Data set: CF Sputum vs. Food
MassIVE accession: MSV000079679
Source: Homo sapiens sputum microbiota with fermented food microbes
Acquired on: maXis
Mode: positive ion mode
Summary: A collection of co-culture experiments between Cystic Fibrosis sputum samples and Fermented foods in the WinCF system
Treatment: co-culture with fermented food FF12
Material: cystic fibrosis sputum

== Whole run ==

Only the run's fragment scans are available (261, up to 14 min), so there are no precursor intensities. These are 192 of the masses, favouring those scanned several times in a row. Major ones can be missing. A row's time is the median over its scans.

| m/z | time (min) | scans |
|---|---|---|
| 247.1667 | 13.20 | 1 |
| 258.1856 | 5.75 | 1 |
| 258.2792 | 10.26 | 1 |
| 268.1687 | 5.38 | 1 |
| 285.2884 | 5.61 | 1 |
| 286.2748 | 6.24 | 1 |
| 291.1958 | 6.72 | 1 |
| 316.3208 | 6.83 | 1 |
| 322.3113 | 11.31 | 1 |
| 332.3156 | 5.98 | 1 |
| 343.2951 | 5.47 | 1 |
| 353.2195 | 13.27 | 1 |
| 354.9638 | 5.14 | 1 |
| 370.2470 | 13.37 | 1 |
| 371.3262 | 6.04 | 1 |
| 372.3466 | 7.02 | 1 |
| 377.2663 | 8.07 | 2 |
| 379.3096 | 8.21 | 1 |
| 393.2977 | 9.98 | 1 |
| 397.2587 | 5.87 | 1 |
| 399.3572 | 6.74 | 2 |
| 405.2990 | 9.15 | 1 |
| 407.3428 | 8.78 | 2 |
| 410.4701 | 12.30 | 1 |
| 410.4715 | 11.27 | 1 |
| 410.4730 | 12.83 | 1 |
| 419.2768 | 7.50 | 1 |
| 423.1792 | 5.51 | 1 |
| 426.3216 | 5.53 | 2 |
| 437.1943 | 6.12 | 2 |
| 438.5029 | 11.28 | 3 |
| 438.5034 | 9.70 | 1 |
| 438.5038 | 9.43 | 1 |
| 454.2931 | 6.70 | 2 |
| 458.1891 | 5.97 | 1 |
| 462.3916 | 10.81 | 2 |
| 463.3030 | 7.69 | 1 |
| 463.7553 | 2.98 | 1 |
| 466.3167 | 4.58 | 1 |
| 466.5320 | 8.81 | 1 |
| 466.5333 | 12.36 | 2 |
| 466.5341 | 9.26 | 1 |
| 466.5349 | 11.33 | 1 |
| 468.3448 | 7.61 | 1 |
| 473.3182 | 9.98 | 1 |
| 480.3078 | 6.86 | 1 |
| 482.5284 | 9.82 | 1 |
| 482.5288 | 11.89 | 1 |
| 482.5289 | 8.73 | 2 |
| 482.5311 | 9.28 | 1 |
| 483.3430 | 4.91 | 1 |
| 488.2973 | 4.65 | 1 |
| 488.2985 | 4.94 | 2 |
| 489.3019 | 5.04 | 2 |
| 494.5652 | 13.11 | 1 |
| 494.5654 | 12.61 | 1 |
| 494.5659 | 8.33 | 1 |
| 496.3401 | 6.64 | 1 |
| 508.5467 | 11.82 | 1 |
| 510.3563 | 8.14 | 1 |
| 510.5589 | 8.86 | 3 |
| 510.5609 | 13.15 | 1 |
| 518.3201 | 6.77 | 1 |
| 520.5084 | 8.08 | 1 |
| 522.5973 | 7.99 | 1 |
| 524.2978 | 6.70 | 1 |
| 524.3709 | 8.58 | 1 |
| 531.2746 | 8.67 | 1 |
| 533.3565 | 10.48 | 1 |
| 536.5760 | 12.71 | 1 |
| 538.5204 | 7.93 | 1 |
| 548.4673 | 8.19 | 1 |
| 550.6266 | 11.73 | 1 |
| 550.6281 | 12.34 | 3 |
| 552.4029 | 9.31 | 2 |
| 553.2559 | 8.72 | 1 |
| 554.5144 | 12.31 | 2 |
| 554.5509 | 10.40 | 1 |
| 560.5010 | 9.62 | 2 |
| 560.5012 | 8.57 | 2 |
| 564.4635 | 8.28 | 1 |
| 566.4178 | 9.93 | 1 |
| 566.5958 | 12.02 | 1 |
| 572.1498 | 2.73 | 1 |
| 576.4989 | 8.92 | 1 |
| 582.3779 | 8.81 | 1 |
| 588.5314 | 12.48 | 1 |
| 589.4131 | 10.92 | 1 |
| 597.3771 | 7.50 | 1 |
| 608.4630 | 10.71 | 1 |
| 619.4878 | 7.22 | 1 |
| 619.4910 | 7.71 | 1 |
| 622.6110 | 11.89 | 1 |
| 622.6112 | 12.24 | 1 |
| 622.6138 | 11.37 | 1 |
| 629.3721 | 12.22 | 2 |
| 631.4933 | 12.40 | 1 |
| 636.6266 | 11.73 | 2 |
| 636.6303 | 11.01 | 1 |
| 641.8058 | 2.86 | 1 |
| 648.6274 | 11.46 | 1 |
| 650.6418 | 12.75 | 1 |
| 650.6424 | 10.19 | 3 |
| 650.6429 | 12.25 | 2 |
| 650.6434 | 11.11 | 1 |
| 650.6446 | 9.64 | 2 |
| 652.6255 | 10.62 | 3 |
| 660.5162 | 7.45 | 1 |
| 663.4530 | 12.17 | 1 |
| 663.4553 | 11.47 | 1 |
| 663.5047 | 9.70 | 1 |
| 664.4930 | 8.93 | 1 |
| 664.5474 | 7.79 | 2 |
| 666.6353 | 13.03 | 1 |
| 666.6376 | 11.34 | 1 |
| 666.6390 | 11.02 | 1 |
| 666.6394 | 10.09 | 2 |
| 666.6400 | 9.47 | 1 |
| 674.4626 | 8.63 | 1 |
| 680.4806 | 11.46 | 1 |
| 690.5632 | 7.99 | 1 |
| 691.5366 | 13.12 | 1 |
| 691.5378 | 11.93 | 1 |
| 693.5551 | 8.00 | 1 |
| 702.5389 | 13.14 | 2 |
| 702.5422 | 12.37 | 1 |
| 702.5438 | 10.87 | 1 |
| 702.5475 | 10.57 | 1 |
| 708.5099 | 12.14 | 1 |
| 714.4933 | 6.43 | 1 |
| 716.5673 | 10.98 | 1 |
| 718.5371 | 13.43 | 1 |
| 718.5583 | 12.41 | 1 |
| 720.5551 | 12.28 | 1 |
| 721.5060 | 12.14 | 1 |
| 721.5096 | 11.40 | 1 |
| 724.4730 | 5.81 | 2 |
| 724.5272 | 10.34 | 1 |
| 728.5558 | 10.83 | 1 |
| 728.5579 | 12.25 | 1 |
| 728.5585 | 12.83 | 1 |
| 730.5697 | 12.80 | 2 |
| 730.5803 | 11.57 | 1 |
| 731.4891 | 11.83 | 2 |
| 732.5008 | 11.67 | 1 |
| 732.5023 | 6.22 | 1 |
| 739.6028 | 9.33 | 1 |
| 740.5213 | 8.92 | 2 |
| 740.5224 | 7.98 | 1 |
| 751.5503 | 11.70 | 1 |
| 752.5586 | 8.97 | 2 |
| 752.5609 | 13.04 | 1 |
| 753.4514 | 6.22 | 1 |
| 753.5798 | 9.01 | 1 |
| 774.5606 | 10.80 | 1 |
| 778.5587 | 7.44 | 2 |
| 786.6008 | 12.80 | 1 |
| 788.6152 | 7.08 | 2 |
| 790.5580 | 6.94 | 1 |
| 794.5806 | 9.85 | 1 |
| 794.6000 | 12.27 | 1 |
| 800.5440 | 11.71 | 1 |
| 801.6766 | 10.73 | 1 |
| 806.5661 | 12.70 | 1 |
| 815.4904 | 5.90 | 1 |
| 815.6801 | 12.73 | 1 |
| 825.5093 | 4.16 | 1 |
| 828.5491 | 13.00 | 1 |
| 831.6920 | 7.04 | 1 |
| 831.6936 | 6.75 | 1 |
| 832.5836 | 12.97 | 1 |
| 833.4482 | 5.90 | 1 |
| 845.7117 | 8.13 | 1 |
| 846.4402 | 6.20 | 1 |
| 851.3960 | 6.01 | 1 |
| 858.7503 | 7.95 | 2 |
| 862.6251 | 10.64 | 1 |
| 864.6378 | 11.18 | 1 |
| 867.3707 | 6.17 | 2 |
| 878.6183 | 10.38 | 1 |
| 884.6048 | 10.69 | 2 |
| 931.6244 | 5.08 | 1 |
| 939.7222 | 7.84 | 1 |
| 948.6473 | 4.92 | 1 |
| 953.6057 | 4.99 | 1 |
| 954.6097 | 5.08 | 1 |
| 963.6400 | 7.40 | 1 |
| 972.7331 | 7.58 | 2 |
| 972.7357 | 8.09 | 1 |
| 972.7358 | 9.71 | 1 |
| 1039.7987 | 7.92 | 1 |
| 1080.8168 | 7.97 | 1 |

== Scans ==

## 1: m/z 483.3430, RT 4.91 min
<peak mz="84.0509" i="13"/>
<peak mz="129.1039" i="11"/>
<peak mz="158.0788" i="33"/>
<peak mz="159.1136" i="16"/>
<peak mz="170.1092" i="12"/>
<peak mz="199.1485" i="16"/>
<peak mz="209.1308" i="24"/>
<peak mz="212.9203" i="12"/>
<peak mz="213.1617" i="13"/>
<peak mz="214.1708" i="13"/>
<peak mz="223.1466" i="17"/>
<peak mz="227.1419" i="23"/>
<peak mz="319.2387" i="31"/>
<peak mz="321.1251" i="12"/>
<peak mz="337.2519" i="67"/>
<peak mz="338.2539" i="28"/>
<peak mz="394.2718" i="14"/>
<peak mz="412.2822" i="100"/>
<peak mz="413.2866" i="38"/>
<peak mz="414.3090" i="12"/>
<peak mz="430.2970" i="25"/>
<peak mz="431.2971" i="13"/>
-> Likely glycocholic acid, CC(CCC(=O)NCC(=O)O)C1CCC2C3C(O)CC4CC(O)CCC4(C)C3CC(O)C12C or a close isomer (C26H43NO6, [M+NH4]+). Likely class: Steroids and steroid derivatives.
Structure candidates for C26H43NO6 [M+NH4]+, most likely first: 0.25 glycocholic acid, CC(CCC(=O)NCC(=O)O)C1CCC2C3C(O)CC4CC(O)CCC4(C)C3CC(O)C12C | 0.12 CC(CCC(=O)NCC(=O)O)C1CCC2C3CC(O)C4CC(O)CCC4(C)C3CC(O)C12C | 0.09 CC(CCC(=O)NCC(=O)O)C1CCC2C3CC(O)C4C(O)CCCC4(C)C3CC(O)C12C | 0.04 glycohyocholic acid, CC(CCC(=O)NCC(=O)O)C1CCC2C3C(O)C(O)C4CC(O)CCC4(C)C3CCC12C | 0.50 none of these
Assigned peaks: 159.1136 C7H15N2O2+ | 170.1092 C13H14+• | 199.1485 C15H19+ | 319.2387 C19H31N2O2+ (C7H16O4 lost) | 337.2519 C24H33O+ | 394.2718 C23H38O5+• | 412.2822 C23H40O6+• | 430.2970 C26H40NO4+ (2 H2O + NH3 lost)

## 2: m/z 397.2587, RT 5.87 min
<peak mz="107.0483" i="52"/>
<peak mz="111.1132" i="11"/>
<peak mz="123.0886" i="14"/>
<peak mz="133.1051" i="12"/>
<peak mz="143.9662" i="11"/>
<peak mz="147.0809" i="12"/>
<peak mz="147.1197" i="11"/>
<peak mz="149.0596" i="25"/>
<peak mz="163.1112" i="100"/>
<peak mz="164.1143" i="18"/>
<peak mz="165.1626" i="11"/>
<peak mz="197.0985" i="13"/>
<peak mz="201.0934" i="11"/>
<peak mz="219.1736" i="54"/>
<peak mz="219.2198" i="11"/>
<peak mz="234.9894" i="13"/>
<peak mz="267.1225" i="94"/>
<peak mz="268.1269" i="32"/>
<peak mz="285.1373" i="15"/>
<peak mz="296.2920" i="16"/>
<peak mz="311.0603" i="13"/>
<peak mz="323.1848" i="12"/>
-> [M+H]+ of C22H36O6; best candidate, uncertain: CC(C)(C)c1cc(CCC(=O)OCC(CO)(CO)CO)cc(C(C)(C)C)c1O.

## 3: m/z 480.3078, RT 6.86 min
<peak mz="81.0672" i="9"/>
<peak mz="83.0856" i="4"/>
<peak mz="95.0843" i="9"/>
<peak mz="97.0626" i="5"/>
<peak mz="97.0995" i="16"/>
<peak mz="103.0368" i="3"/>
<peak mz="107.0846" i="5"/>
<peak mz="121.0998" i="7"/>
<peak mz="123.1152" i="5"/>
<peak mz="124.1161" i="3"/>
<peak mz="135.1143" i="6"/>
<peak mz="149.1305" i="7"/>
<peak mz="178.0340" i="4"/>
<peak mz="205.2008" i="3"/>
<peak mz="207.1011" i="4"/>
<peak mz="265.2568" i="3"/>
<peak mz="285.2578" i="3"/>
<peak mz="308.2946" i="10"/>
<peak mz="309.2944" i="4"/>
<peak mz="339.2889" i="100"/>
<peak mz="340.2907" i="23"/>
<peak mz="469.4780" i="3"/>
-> Fragments are those of a lysophosphatidylethanolamine. Mass fits LPE 18:1, C23H46NO7P, as [M+H]+.
Assigned peaks: 308.2946 C20H38NO+ (C3H9O6P lost) | 339.2889 C21H39O3+ (C2H8NO4P lost)

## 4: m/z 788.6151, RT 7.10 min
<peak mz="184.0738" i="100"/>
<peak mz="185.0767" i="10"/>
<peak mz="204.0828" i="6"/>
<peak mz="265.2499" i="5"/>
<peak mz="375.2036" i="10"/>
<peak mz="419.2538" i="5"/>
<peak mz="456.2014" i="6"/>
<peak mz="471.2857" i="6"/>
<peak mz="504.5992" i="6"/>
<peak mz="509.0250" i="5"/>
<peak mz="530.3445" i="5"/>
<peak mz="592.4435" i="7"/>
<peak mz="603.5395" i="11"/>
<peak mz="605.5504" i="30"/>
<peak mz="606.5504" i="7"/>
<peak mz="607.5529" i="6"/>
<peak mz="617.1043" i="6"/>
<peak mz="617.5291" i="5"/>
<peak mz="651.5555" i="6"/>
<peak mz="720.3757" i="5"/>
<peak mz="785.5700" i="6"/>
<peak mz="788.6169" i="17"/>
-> [M+H]+ of PC 36:1, C44H86NO8P (rule-based lipid annotation).
Assigned peaks: 603.5395 C42H69NO+• | 605.5504 C39H73O4+ (C5H14NO4P lost) | 617.5291 C36H74O5P+ (C8H13NO3 lost) | 788.6169 C44H87NO8P+ (precursor)

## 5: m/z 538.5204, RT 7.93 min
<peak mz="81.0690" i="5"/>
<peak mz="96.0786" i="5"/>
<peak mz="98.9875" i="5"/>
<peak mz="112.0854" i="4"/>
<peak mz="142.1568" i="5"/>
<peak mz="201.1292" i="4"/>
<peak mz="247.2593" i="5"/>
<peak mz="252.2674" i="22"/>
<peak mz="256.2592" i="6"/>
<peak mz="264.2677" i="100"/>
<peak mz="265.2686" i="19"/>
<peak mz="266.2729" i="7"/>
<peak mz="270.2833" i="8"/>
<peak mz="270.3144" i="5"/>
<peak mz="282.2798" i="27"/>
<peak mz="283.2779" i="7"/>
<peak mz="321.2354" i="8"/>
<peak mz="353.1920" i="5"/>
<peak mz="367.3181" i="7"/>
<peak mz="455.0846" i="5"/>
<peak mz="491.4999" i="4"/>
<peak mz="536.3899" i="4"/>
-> [M+H]+ of Cer 18:1;O2/16:0, C34H67NO3 (rule-based lipid annotation).
Assigned peaks: 264.2677 C18H34N+ | 282.2798 C18H36NO+

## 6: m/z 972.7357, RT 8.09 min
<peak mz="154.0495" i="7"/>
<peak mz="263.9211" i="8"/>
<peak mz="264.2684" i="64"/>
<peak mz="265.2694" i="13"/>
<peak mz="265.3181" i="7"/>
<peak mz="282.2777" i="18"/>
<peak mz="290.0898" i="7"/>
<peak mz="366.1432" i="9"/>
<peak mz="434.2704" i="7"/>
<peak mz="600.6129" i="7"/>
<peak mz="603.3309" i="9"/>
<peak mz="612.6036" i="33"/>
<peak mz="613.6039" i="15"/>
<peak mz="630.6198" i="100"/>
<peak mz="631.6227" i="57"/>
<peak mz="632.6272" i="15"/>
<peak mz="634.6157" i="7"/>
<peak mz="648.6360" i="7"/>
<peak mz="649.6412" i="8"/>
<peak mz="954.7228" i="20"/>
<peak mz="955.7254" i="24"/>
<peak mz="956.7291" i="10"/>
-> Probably Hex2Cer 42:2;O2, C54H101NO13, as [M+H]+. This scan alone may not settle the call.
Assigned peaks: 154.0495 C7H8NO3+ | 264.2684 C18H34N+ | 434.2704 C28H36NO3+ | 630.6198 C42H80NO2+ | 634.6157 C41H80NO3+ | 954.7228 C54H100NO12+ (H2O lost)

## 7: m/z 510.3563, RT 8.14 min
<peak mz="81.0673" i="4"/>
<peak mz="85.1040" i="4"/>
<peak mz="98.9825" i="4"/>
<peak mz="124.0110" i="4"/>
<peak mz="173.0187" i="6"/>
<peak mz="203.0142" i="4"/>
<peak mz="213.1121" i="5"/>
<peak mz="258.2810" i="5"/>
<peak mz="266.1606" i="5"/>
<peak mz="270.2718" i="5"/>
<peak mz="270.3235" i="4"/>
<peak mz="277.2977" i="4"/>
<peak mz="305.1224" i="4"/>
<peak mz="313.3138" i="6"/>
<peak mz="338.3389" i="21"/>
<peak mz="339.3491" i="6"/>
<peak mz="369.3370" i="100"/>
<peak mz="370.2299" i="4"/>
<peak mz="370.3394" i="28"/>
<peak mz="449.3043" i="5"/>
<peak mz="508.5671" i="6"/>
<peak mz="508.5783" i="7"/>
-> [M+H]+ of LPE 20:0, C25H52NO7P (rule-based lipid annotation). The spectrum gives chain length, not branching or attachment site.
Assigned peaks: 213.1121 C11H17O4+ | 369.3370 C23H45O3+ (C2H8NO4P lost) | 449.3043 C23H46O6P+ (C2H7NO lost)

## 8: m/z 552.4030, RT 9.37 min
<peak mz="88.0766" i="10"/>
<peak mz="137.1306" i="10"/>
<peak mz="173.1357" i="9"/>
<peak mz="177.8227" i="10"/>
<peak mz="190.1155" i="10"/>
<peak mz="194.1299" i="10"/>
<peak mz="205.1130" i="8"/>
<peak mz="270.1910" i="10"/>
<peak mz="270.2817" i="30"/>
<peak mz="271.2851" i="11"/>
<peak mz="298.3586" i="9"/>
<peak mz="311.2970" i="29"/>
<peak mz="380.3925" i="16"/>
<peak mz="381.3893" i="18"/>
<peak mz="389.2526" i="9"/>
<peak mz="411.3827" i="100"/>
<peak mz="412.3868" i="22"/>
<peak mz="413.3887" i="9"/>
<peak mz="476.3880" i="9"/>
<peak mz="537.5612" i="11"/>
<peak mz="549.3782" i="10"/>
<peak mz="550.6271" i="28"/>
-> LPE 23:0, C28H58NO7P, [M+H]+; lysophosphatidylethanolamine by its class-specific fragments.
Assigned peaks: 88.0766 C4H10NO+ | 411.3827 C26H51O3+ (C2H8NO4P lost) | 476.3880 C26H55NO4P+ (C2H4O3 lost)

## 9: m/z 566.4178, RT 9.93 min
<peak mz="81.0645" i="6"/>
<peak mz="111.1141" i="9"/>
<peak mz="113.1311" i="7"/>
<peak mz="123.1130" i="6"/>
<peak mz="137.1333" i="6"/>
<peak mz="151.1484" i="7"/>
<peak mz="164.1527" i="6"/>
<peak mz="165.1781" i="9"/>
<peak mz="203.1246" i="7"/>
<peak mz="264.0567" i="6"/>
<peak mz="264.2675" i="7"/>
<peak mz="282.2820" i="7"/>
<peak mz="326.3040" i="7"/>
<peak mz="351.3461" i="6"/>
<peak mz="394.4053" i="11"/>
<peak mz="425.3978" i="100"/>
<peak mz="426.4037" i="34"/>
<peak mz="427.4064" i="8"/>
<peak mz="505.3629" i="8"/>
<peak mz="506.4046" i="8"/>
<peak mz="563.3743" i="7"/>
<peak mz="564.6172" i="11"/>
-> LPE 24:0, C29H60NO7P, [M+H]+; lysophosphatidylethanolamine by its class-specific fragments.
Assigned peaks: 137.1333 C10H17+ | 151.1484 C11H19+ | 394.4053 C26H52NO+ (C3H9O6P lost) | 425.3978 C27H53O3+ (C2H8NO4P lost)

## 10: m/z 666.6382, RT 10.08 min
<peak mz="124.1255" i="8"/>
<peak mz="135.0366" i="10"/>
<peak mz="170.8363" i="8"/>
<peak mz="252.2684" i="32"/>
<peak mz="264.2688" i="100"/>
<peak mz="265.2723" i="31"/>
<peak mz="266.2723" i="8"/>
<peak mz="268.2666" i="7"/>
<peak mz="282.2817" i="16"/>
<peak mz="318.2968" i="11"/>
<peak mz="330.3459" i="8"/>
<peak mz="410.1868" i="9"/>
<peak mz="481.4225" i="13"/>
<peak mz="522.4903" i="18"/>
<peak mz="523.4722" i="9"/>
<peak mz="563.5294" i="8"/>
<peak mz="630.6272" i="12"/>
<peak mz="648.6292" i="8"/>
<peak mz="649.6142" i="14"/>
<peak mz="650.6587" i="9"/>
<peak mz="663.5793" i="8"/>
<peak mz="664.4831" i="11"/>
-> Probably Cer 42:1;O3, C42H83NO4, as [M+H]+.
Assigned peaks: 252.2684 C17H34N+ | 264.2688 C18H34N+ | 522.4903 C33H64NO3+ (C9H20O lost) | 523.4722 C33H63O4+ (C9H21N lost) | 648.6292 C42H82NO3+ (H2O lost) | 649.6142 C42H81O4+ (NH3 lost)

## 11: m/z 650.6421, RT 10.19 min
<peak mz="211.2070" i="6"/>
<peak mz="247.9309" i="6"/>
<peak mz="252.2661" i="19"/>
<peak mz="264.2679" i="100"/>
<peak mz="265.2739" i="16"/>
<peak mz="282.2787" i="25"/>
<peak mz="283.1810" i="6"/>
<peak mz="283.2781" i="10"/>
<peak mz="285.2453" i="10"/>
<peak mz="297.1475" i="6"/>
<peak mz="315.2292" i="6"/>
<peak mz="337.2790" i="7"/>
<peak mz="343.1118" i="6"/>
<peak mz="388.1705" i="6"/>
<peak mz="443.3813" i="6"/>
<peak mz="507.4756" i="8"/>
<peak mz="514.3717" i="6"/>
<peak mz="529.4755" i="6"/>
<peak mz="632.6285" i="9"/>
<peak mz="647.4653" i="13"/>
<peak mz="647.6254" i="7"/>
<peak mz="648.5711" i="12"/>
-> Lipid: Cer 18:1;O2/24:0 (C42H83NO3, [M+H]+). Double-bond positions are not determined.
Assigned peaks: 211.2070 C14H27O+ | 264.2679 C18H34N+ | 282.2787 C18H36NO+ | 507.4756 C33H63O3+ (C9H21N lost)

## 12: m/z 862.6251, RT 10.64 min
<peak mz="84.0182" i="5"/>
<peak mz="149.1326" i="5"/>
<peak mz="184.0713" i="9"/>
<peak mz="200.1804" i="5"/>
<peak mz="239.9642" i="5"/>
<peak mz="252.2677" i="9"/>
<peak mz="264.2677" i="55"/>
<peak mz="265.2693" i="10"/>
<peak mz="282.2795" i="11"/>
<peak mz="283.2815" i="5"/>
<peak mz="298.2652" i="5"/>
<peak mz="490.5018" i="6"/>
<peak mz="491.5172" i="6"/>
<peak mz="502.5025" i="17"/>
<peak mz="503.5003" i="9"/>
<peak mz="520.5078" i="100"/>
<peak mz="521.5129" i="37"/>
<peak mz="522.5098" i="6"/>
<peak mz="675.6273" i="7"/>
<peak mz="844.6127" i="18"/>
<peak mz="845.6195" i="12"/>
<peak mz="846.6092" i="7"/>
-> Tentatively the lipid Hex2Cer 34:1;O2 (C46H87NO13, [M+H]+).
Assigned peaks: 149.1326 C11H17+ | 252.2677 C17H34N+ | 264.2677 C18H34N+ | 282.2795 C18H36NO+ | 491.5172 C34H67O+ | 520.5078 C34H66NO2+ | 675.6273 C44H83O4+ (C2H5NO9 lost) | 844.6127 C46H86NO12+ (H2O lost) | 845.6195 C46H87NO12+•

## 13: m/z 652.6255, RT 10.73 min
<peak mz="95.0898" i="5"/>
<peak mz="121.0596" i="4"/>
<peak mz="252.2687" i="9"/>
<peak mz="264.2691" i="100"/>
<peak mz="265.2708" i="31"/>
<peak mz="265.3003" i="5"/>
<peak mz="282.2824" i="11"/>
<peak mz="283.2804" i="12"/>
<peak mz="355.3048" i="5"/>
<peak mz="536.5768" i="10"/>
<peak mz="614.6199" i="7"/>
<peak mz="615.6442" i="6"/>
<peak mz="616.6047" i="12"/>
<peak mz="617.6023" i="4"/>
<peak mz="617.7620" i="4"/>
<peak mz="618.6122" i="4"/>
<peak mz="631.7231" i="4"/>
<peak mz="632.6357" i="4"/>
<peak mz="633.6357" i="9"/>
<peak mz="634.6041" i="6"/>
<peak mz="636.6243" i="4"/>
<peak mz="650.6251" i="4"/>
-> Likely formula C41H81NO4 ([M+H]+, ion C41H82NO4+). Likely class: Sphingolipids.
Assigned peaks: 252.2687 C17H34N+ | 264.2691 C18H34N+ | 536.5768 C36H74NO+ (C5H8O3 lost) | 616.6047 C41H78NO2+ (2 H2O lost)

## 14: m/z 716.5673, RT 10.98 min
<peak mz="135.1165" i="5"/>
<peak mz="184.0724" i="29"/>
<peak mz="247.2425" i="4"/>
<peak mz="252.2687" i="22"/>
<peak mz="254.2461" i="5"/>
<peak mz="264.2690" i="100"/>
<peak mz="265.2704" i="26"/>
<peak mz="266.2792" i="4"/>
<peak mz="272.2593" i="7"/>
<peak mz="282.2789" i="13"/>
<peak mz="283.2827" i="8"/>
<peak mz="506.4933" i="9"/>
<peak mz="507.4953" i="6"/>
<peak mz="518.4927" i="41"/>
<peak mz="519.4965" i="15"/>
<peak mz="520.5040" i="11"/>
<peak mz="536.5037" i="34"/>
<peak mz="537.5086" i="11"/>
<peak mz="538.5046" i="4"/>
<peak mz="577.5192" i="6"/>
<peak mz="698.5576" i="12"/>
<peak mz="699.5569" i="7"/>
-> Level 3: C40H77NO9 | [M+H]+ | HexCer 34:1;O3 or isomer. Sum composition; the individual chains are not resolved. Class: hexosylceramide.
Assigned peaks: 252.2687 C17H34N+ | 264.2690 C18H34N+ | 272.2593 C16H34NO2+ | 282.2789 C18H36NO+ | 506.4933 C33H64NO2+ | 518.4927 C34H64NO2+ (C6H14O7 lost) | 536.5037 C34H66NO3+ (C6H12O6 lost) | 698.5576 C40H76NO8+ (H2O lost)

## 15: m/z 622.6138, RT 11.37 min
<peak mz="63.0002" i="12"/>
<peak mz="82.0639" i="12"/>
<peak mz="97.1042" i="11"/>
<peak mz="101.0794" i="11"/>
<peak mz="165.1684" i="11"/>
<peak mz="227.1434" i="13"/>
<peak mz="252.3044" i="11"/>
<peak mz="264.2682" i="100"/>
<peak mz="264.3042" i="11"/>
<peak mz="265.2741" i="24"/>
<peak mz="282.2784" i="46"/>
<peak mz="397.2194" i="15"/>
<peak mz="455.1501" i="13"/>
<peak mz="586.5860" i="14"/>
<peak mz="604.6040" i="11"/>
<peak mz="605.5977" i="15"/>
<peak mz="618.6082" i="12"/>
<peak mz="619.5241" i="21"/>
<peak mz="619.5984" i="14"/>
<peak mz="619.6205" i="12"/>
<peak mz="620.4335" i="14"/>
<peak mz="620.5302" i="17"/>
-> [M+H]+ of Cer 18:1;O2/22:0, C40H79NO3 (rule-based lipid annotation). Double-bond positions are not determined.
Assigned peaks: 264.2682 C18H34N+ | 282.2784 C18H36NO+ | 604.6040 C40H78NO2+ (H2O lost)

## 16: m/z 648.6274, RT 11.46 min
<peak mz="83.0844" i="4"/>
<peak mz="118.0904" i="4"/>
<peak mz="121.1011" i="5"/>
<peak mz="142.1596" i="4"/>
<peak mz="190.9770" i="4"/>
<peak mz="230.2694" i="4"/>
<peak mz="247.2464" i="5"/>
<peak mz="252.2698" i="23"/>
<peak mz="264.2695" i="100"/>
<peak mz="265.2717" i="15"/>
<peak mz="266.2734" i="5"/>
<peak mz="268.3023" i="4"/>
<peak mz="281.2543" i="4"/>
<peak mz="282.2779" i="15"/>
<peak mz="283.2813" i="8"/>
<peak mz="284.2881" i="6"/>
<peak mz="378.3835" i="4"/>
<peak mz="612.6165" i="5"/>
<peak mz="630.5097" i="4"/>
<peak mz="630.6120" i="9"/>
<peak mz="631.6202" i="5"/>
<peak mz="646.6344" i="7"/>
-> ceramide; Cer 18:1;O2/24:1; C42H81NO3; [M+H]+. Double-bond positions are not determined.
Assigned peaks: 121.1011 C9H13+ | 252.2698 C17H34N+ | 264.2695 C18H34N+

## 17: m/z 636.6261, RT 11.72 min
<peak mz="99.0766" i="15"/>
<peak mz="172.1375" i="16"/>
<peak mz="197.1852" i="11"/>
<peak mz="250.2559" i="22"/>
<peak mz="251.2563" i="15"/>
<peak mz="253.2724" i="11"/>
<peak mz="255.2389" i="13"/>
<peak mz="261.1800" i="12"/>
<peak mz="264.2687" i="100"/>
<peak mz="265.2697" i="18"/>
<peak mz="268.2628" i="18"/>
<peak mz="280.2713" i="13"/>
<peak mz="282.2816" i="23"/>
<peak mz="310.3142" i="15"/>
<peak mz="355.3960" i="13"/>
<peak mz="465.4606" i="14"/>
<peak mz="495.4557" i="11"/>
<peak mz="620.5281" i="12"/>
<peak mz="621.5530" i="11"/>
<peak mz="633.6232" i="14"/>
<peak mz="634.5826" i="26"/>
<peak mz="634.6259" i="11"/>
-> [M+H]+ of Cer 18:1;O2/23:0, C41H81NO3 (rule-based lipid annotation).
Assigned peaks: 264.2687 C18H34N+ | 268.2628 C17H34NO+

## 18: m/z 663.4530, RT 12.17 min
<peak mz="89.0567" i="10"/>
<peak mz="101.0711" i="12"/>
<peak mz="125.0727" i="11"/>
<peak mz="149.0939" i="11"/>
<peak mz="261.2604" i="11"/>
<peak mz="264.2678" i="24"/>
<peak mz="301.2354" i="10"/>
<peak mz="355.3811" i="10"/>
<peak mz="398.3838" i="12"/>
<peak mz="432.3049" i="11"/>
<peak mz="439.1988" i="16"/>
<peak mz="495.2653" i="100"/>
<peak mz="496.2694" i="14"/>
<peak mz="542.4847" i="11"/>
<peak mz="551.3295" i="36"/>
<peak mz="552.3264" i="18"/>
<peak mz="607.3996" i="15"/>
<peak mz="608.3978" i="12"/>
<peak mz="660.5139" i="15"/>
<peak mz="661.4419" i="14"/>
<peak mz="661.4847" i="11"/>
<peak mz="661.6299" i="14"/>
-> [M+H]+ of C42H63O4P; best candidate, uncertain: Tris(2,4-di-tert-butylphenyl)phosphate, CC(C)(C)c1ccc(OP(=O)(Oc2ccc(C(C)(C)C)cc2C(C)(C)C)Oc2ccc(C(C)(C)C)cc2C(C)(C)C)c(C(C)(C)C)c1.

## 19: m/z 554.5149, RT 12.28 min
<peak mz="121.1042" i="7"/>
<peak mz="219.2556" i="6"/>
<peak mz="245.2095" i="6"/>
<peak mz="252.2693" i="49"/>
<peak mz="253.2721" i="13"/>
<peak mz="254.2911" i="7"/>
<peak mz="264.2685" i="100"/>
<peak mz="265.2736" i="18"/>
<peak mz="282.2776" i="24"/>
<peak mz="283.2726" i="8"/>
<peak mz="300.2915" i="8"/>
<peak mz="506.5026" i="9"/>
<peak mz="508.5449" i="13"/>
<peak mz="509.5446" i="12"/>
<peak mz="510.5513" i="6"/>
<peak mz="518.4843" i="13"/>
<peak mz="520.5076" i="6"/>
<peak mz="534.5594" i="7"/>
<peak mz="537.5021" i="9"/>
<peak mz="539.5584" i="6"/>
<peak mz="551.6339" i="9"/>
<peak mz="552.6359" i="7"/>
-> Probably Cer 34:1;O3, C34H67NO4, as [M+H]+.
Assigned peaks: 252.2693 C17H34N+ | 264.2685 C18H34N+ | 300.2915 C18H38NO2+

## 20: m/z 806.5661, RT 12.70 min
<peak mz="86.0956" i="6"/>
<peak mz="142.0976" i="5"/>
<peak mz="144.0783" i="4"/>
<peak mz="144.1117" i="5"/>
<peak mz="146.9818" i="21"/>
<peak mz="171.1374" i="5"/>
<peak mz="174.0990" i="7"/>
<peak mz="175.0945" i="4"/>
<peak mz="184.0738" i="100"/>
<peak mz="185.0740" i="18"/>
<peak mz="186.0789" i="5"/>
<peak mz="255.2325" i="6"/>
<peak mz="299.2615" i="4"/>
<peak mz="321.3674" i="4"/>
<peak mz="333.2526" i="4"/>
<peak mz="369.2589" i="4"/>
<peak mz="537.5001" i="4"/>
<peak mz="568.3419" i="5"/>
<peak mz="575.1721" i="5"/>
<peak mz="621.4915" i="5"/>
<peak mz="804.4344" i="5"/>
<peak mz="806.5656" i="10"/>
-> Tentatively the lipid PC 38:6 (C46H80NO8P, [M+H]+).
Assigned peaks: 86.0956 C5H12N+ | 171.1374 C10H19O2+ | 255.2325 C16H31O2+ | 369.2589 C28H33+ | 568.3419 C30H51NO7P+ | 806.5656 C46H81NO8P+ (precursor)

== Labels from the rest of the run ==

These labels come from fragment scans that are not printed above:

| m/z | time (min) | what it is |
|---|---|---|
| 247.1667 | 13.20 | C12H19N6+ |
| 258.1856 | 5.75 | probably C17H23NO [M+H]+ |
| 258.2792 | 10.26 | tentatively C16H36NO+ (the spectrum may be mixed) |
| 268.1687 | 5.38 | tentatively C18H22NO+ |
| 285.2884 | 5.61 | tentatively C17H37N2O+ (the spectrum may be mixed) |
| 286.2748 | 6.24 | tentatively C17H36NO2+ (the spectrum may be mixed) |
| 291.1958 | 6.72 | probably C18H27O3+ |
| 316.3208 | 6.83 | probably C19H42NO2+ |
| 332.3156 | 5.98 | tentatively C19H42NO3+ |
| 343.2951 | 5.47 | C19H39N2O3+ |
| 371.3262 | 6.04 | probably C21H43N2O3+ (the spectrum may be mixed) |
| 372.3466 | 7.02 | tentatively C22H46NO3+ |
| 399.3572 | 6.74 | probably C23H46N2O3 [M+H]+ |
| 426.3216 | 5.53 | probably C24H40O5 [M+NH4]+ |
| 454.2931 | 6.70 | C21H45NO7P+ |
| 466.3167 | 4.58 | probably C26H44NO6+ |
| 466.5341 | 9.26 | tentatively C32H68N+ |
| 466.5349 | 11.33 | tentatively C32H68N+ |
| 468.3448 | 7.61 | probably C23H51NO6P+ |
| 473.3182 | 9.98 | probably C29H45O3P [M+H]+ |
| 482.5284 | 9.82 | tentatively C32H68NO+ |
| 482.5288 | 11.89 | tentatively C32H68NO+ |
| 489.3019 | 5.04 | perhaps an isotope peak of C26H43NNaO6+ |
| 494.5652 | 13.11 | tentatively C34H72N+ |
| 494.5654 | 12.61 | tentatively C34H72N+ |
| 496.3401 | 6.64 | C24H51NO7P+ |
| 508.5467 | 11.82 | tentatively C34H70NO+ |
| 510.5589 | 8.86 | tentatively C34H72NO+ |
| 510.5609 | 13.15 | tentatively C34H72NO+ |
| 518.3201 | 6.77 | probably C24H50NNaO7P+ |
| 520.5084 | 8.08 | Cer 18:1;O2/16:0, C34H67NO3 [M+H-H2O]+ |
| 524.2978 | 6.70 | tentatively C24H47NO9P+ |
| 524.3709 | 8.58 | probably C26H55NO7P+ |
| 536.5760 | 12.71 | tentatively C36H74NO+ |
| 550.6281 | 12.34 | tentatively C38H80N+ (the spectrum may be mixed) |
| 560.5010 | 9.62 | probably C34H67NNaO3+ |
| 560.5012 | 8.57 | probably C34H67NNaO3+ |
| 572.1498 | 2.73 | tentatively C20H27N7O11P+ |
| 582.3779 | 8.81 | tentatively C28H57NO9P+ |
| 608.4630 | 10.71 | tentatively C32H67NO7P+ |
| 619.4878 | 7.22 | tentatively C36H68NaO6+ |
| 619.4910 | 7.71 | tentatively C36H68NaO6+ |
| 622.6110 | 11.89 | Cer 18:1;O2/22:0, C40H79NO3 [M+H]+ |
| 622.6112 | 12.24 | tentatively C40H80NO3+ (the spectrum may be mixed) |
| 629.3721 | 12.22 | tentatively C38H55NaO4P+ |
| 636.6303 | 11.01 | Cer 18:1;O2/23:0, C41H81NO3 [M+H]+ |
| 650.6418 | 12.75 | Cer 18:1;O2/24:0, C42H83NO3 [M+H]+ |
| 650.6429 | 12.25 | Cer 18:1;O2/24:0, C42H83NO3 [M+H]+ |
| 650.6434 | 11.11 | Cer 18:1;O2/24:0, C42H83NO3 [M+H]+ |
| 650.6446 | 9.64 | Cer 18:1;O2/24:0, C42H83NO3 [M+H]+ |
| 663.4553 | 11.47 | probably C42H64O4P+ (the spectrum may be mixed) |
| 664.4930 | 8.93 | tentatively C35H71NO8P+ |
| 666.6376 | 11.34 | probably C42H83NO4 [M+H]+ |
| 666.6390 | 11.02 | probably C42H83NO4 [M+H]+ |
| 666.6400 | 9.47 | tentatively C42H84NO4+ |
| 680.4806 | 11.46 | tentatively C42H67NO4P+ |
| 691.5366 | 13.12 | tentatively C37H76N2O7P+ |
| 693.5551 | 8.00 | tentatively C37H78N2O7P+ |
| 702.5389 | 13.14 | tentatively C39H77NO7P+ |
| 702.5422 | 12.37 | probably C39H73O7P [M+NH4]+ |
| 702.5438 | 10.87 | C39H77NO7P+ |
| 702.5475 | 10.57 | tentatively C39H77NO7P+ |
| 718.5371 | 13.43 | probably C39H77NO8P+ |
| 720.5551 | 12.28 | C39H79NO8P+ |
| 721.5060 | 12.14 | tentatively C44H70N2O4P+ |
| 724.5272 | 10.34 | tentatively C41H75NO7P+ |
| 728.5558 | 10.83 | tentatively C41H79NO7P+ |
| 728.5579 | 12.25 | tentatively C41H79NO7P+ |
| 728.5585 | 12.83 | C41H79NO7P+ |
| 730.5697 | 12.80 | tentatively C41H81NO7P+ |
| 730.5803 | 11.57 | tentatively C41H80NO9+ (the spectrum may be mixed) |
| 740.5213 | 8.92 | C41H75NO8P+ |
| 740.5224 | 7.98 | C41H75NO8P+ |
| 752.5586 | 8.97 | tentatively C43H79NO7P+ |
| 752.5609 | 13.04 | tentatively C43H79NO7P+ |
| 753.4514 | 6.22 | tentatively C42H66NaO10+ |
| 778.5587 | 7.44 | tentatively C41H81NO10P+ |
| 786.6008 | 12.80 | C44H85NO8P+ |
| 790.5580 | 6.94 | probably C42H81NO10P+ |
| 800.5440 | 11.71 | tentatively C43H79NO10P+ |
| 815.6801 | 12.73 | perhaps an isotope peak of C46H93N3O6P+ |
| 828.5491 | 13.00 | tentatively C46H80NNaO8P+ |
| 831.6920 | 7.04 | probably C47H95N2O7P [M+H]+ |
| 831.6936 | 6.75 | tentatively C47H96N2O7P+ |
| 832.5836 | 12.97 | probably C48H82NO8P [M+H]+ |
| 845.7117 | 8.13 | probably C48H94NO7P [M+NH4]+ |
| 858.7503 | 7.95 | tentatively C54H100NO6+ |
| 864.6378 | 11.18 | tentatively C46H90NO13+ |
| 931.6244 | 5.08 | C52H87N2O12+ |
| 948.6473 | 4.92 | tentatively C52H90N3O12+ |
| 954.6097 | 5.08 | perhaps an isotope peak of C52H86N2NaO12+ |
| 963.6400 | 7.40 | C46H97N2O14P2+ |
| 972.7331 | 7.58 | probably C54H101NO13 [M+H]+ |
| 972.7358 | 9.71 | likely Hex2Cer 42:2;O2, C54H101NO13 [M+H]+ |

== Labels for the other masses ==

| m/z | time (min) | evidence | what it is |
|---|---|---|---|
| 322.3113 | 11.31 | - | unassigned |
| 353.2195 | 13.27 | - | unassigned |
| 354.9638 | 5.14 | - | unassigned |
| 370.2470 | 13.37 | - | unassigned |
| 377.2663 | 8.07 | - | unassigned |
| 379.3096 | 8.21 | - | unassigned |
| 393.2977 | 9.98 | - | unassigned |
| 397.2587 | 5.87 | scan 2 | tentatively CC(C)(C)c1cc(CCC(=O)OCC(CO)(CO)CO)cc(C(C)(C)C)c1O, C22H36O6 [M+H]+, usually a lab contaminant |
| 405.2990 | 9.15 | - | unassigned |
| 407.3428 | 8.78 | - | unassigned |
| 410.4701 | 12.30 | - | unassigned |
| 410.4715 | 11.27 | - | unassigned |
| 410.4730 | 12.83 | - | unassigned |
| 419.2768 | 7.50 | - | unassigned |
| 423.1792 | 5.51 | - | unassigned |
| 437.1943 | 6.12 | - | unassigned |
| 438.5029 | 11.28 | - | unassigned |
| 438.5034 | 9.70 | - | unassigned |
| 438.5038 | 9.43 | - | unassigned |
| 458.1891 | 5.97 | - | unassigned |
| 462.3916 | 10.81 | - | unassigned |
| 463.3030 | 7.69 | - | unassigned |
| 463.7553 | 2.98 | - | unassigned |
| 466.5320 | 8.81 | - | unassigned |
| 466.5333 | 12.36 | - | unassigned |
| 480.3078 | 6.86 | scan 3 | LPE 18:1, C23H46NO7P [M+H]+ |
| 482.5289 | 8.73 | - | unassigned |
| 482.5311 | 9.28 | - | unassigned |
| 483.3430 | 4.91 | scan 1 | likely glycocholic acid or an isomer, C26H43NO6 [M+NH4]+ |
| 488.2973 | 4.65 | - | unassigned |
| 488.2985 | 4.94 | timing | probably [M+Na]+ of the molecule that gives 483.3430 (likely glycocholic acid or an isomer) |
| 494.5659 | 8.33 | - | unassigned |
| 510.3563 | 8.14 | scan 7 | LPE 20:0, C25H52NO7P [M+H]+ |
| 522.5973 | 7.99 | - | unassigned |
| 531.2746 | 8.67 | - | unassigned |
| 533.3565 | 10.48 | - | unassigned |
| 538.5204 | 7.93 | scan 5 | Cer 18:1;O2/16:0, C34H67NO3 [M+H]+ |
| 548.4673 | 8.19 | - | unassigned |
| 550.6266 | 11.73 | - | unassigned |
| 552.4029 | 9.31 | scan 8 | LPE 23:0, C28H58NO7P [M+H]+ |
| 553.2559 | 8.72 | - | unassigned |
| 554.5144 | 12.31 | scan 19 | likely Cer 34:1;O3, C34H67NO4 [M+H]+ |
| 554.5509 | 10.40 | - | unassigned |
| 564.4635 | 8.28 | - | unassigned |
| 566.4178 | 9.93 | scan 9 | LPE 24:0, C29H60NO7P [M+H]+ |
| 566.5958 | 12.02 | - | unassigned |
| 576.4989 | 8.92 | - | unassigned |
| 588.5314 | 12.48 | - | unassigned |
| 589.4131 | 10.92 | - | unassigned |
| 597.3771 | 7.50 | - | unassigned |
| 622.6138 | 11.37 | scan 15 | Cer 18:1;O2/22:0, C40H79NO3 [M+H]+ |
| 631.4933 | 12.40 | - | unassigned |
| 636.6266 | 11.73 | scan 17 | Cer 18:1;O2/23:0, C41H81NO3 [M+H]+ |
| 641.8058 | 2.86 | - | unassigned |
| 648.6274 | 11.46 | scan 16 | Cer 18:1;O2/24:1, C42H81NO3 [M+H]+ |
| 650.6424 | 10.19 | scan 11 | Cer 18:1;O2/24:0, C42H83NO3 [M+H]+ |
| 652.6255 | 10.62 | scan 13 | probably C41H81NO4 [M+H]+ |
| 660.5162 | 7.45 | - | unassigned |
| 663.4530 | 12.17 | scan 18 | tentatively Tris(2,4-di-tert-butylphenyl)phosphate, C42H63O4P [M+H]+, usually a lab contaminant |
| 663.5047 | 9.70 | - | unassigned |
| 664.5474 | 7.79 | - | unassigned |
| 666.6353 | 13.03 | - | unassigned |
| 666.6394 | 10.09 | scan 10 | likely Cer 42:1;O3, C42H83NO4 [M+H]+ |
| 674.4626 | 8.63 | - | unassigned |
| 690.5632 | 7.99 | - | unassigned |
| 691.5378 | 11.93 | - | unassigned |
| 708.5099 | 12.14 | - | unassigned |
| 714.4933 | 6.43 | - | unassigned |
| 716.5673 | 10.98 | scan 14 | tentatively HexCer 34:1;O3 or an isomer, C40H77NO9 [M+H]+ |
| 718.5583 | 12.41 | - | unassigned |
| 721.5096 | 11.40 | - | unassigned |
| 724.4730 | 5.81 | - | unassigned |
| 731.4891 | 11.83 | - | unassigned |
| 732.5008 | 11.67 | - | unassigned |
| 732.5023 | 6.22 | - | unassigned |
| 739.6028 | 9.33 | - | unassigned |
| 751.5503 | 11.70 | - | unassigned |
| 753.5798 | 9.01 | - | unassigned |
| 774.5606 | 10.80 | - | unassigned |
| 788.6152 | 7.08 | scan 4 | PC 36:1, C44H86NO8P [M+H]+ |
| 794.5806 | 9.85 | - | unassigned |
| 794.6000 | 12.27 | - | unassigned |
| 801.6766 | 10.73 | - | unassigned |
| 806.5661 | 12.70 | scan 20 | tentatively PC 38:6, C46H80NO8P [M+H]+ |
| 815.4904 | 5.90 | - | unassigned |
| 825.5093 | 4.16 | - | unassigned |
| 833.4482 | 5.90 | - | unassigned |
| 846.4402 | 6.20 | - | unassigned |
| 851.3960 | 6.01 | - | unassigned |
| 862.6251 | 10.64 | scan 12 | tentatively Hex2Cer 34:1;O2, C46H87NO13 [M+H]+ |
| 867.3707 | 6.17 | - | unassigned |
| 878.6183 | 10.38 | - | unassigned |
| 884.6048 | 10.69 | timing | probably [M+Na]+ of the molecule that gives 862.6251 (tentatively Hex2Cer 34:1;O2) |
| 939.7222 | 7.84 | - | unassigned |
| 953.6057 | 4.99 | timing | probably [2M+Na]+ of the molecule that gives 483.3430 (likely glycocholic acid or an isomer) |
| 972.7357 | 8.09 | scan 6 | likely Hex2Cer 42:2;O2, C54H101NO13 [M+H]+ |
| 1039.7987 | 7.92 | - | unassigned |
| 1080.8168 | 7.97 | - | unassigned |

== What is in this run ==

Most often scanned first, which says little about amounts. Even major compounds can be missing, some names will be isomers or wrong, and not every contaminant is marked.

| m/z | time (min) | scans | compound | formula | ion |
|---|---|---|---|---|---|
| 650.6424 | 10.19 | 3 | Cer 18:1;O2/24:0 | C42H83NO3 | [M+H]+ |
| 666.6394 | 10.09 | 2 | likely Cer 42:1;O3 | C42H83NO4 | [M+H]+ |
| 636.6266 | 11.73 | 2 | Cer 18:1;O2/23:0 | C41H81NO3 | [M+H]+ |
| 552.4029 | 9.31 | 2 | LPE 23:0 | C28H58NO7P | [M+H]+ |
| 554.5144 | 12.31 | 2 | likely Cer 34:1;O3 | C34H67NO4 | [M+H]+ |
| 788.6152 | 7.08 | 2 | PC 36:1 | C44H86NO8P | [M+H]+ |
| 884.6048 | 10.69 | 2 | tentatively Hex2Cer 34:1;O2 | C46H87NO13 | probably [M+Na]+ |
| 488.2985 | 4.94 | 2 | likely glycocholic acid or an isomer | C26H43NO6 | probably [M+Na]+ |
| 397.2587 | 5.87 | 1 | tentatively CC(C)(C)c1cc(CCC(=O)OCC(CO)(CO)CO)cc(C(C)(C)C)c1O, usually a lab contaminant | C22H36O6 | [M+H]+ |
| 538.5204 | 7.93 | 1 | Cer 18:1;O2/16:0 | C34H67NO3 | [M+H]+ |
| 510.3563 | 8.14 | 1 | LPE 20:0 | C25H52NO7P | [M+H]+ |
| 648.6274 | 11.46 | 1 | Cer 18:1;O2/24:1 | C42H81NO3 | [M+H]+ |
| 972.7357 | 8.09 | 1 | likely Hex2Cer 42:2;O2 | C54H101NO13 | [M+H]+ |
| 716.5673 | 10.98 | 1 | tentatively HexCer 34:1;O3 or an isomer | C40H77NO9 | [M+H]+ |
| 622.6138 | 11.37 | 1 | Cer 18:1;O2/22:0 | C40H79NO3 | [M+H]+ |
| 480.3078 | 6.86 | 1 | LPE 18:1 | C23H46NO7P | [M+H]+ |
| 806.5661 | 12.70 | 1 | tentatively PC 38:6 | C46H80NO8P | [M+H]+ |
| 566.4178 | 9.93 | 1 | LPE 24:0 | C29H60NO7P | [M+H]+ |
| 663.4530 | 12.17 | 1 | tentatively Tris(2,4-di-tert-butylphenyl)phosphate, usually a lab contaminant | C42H63O4P | [M+H]+ |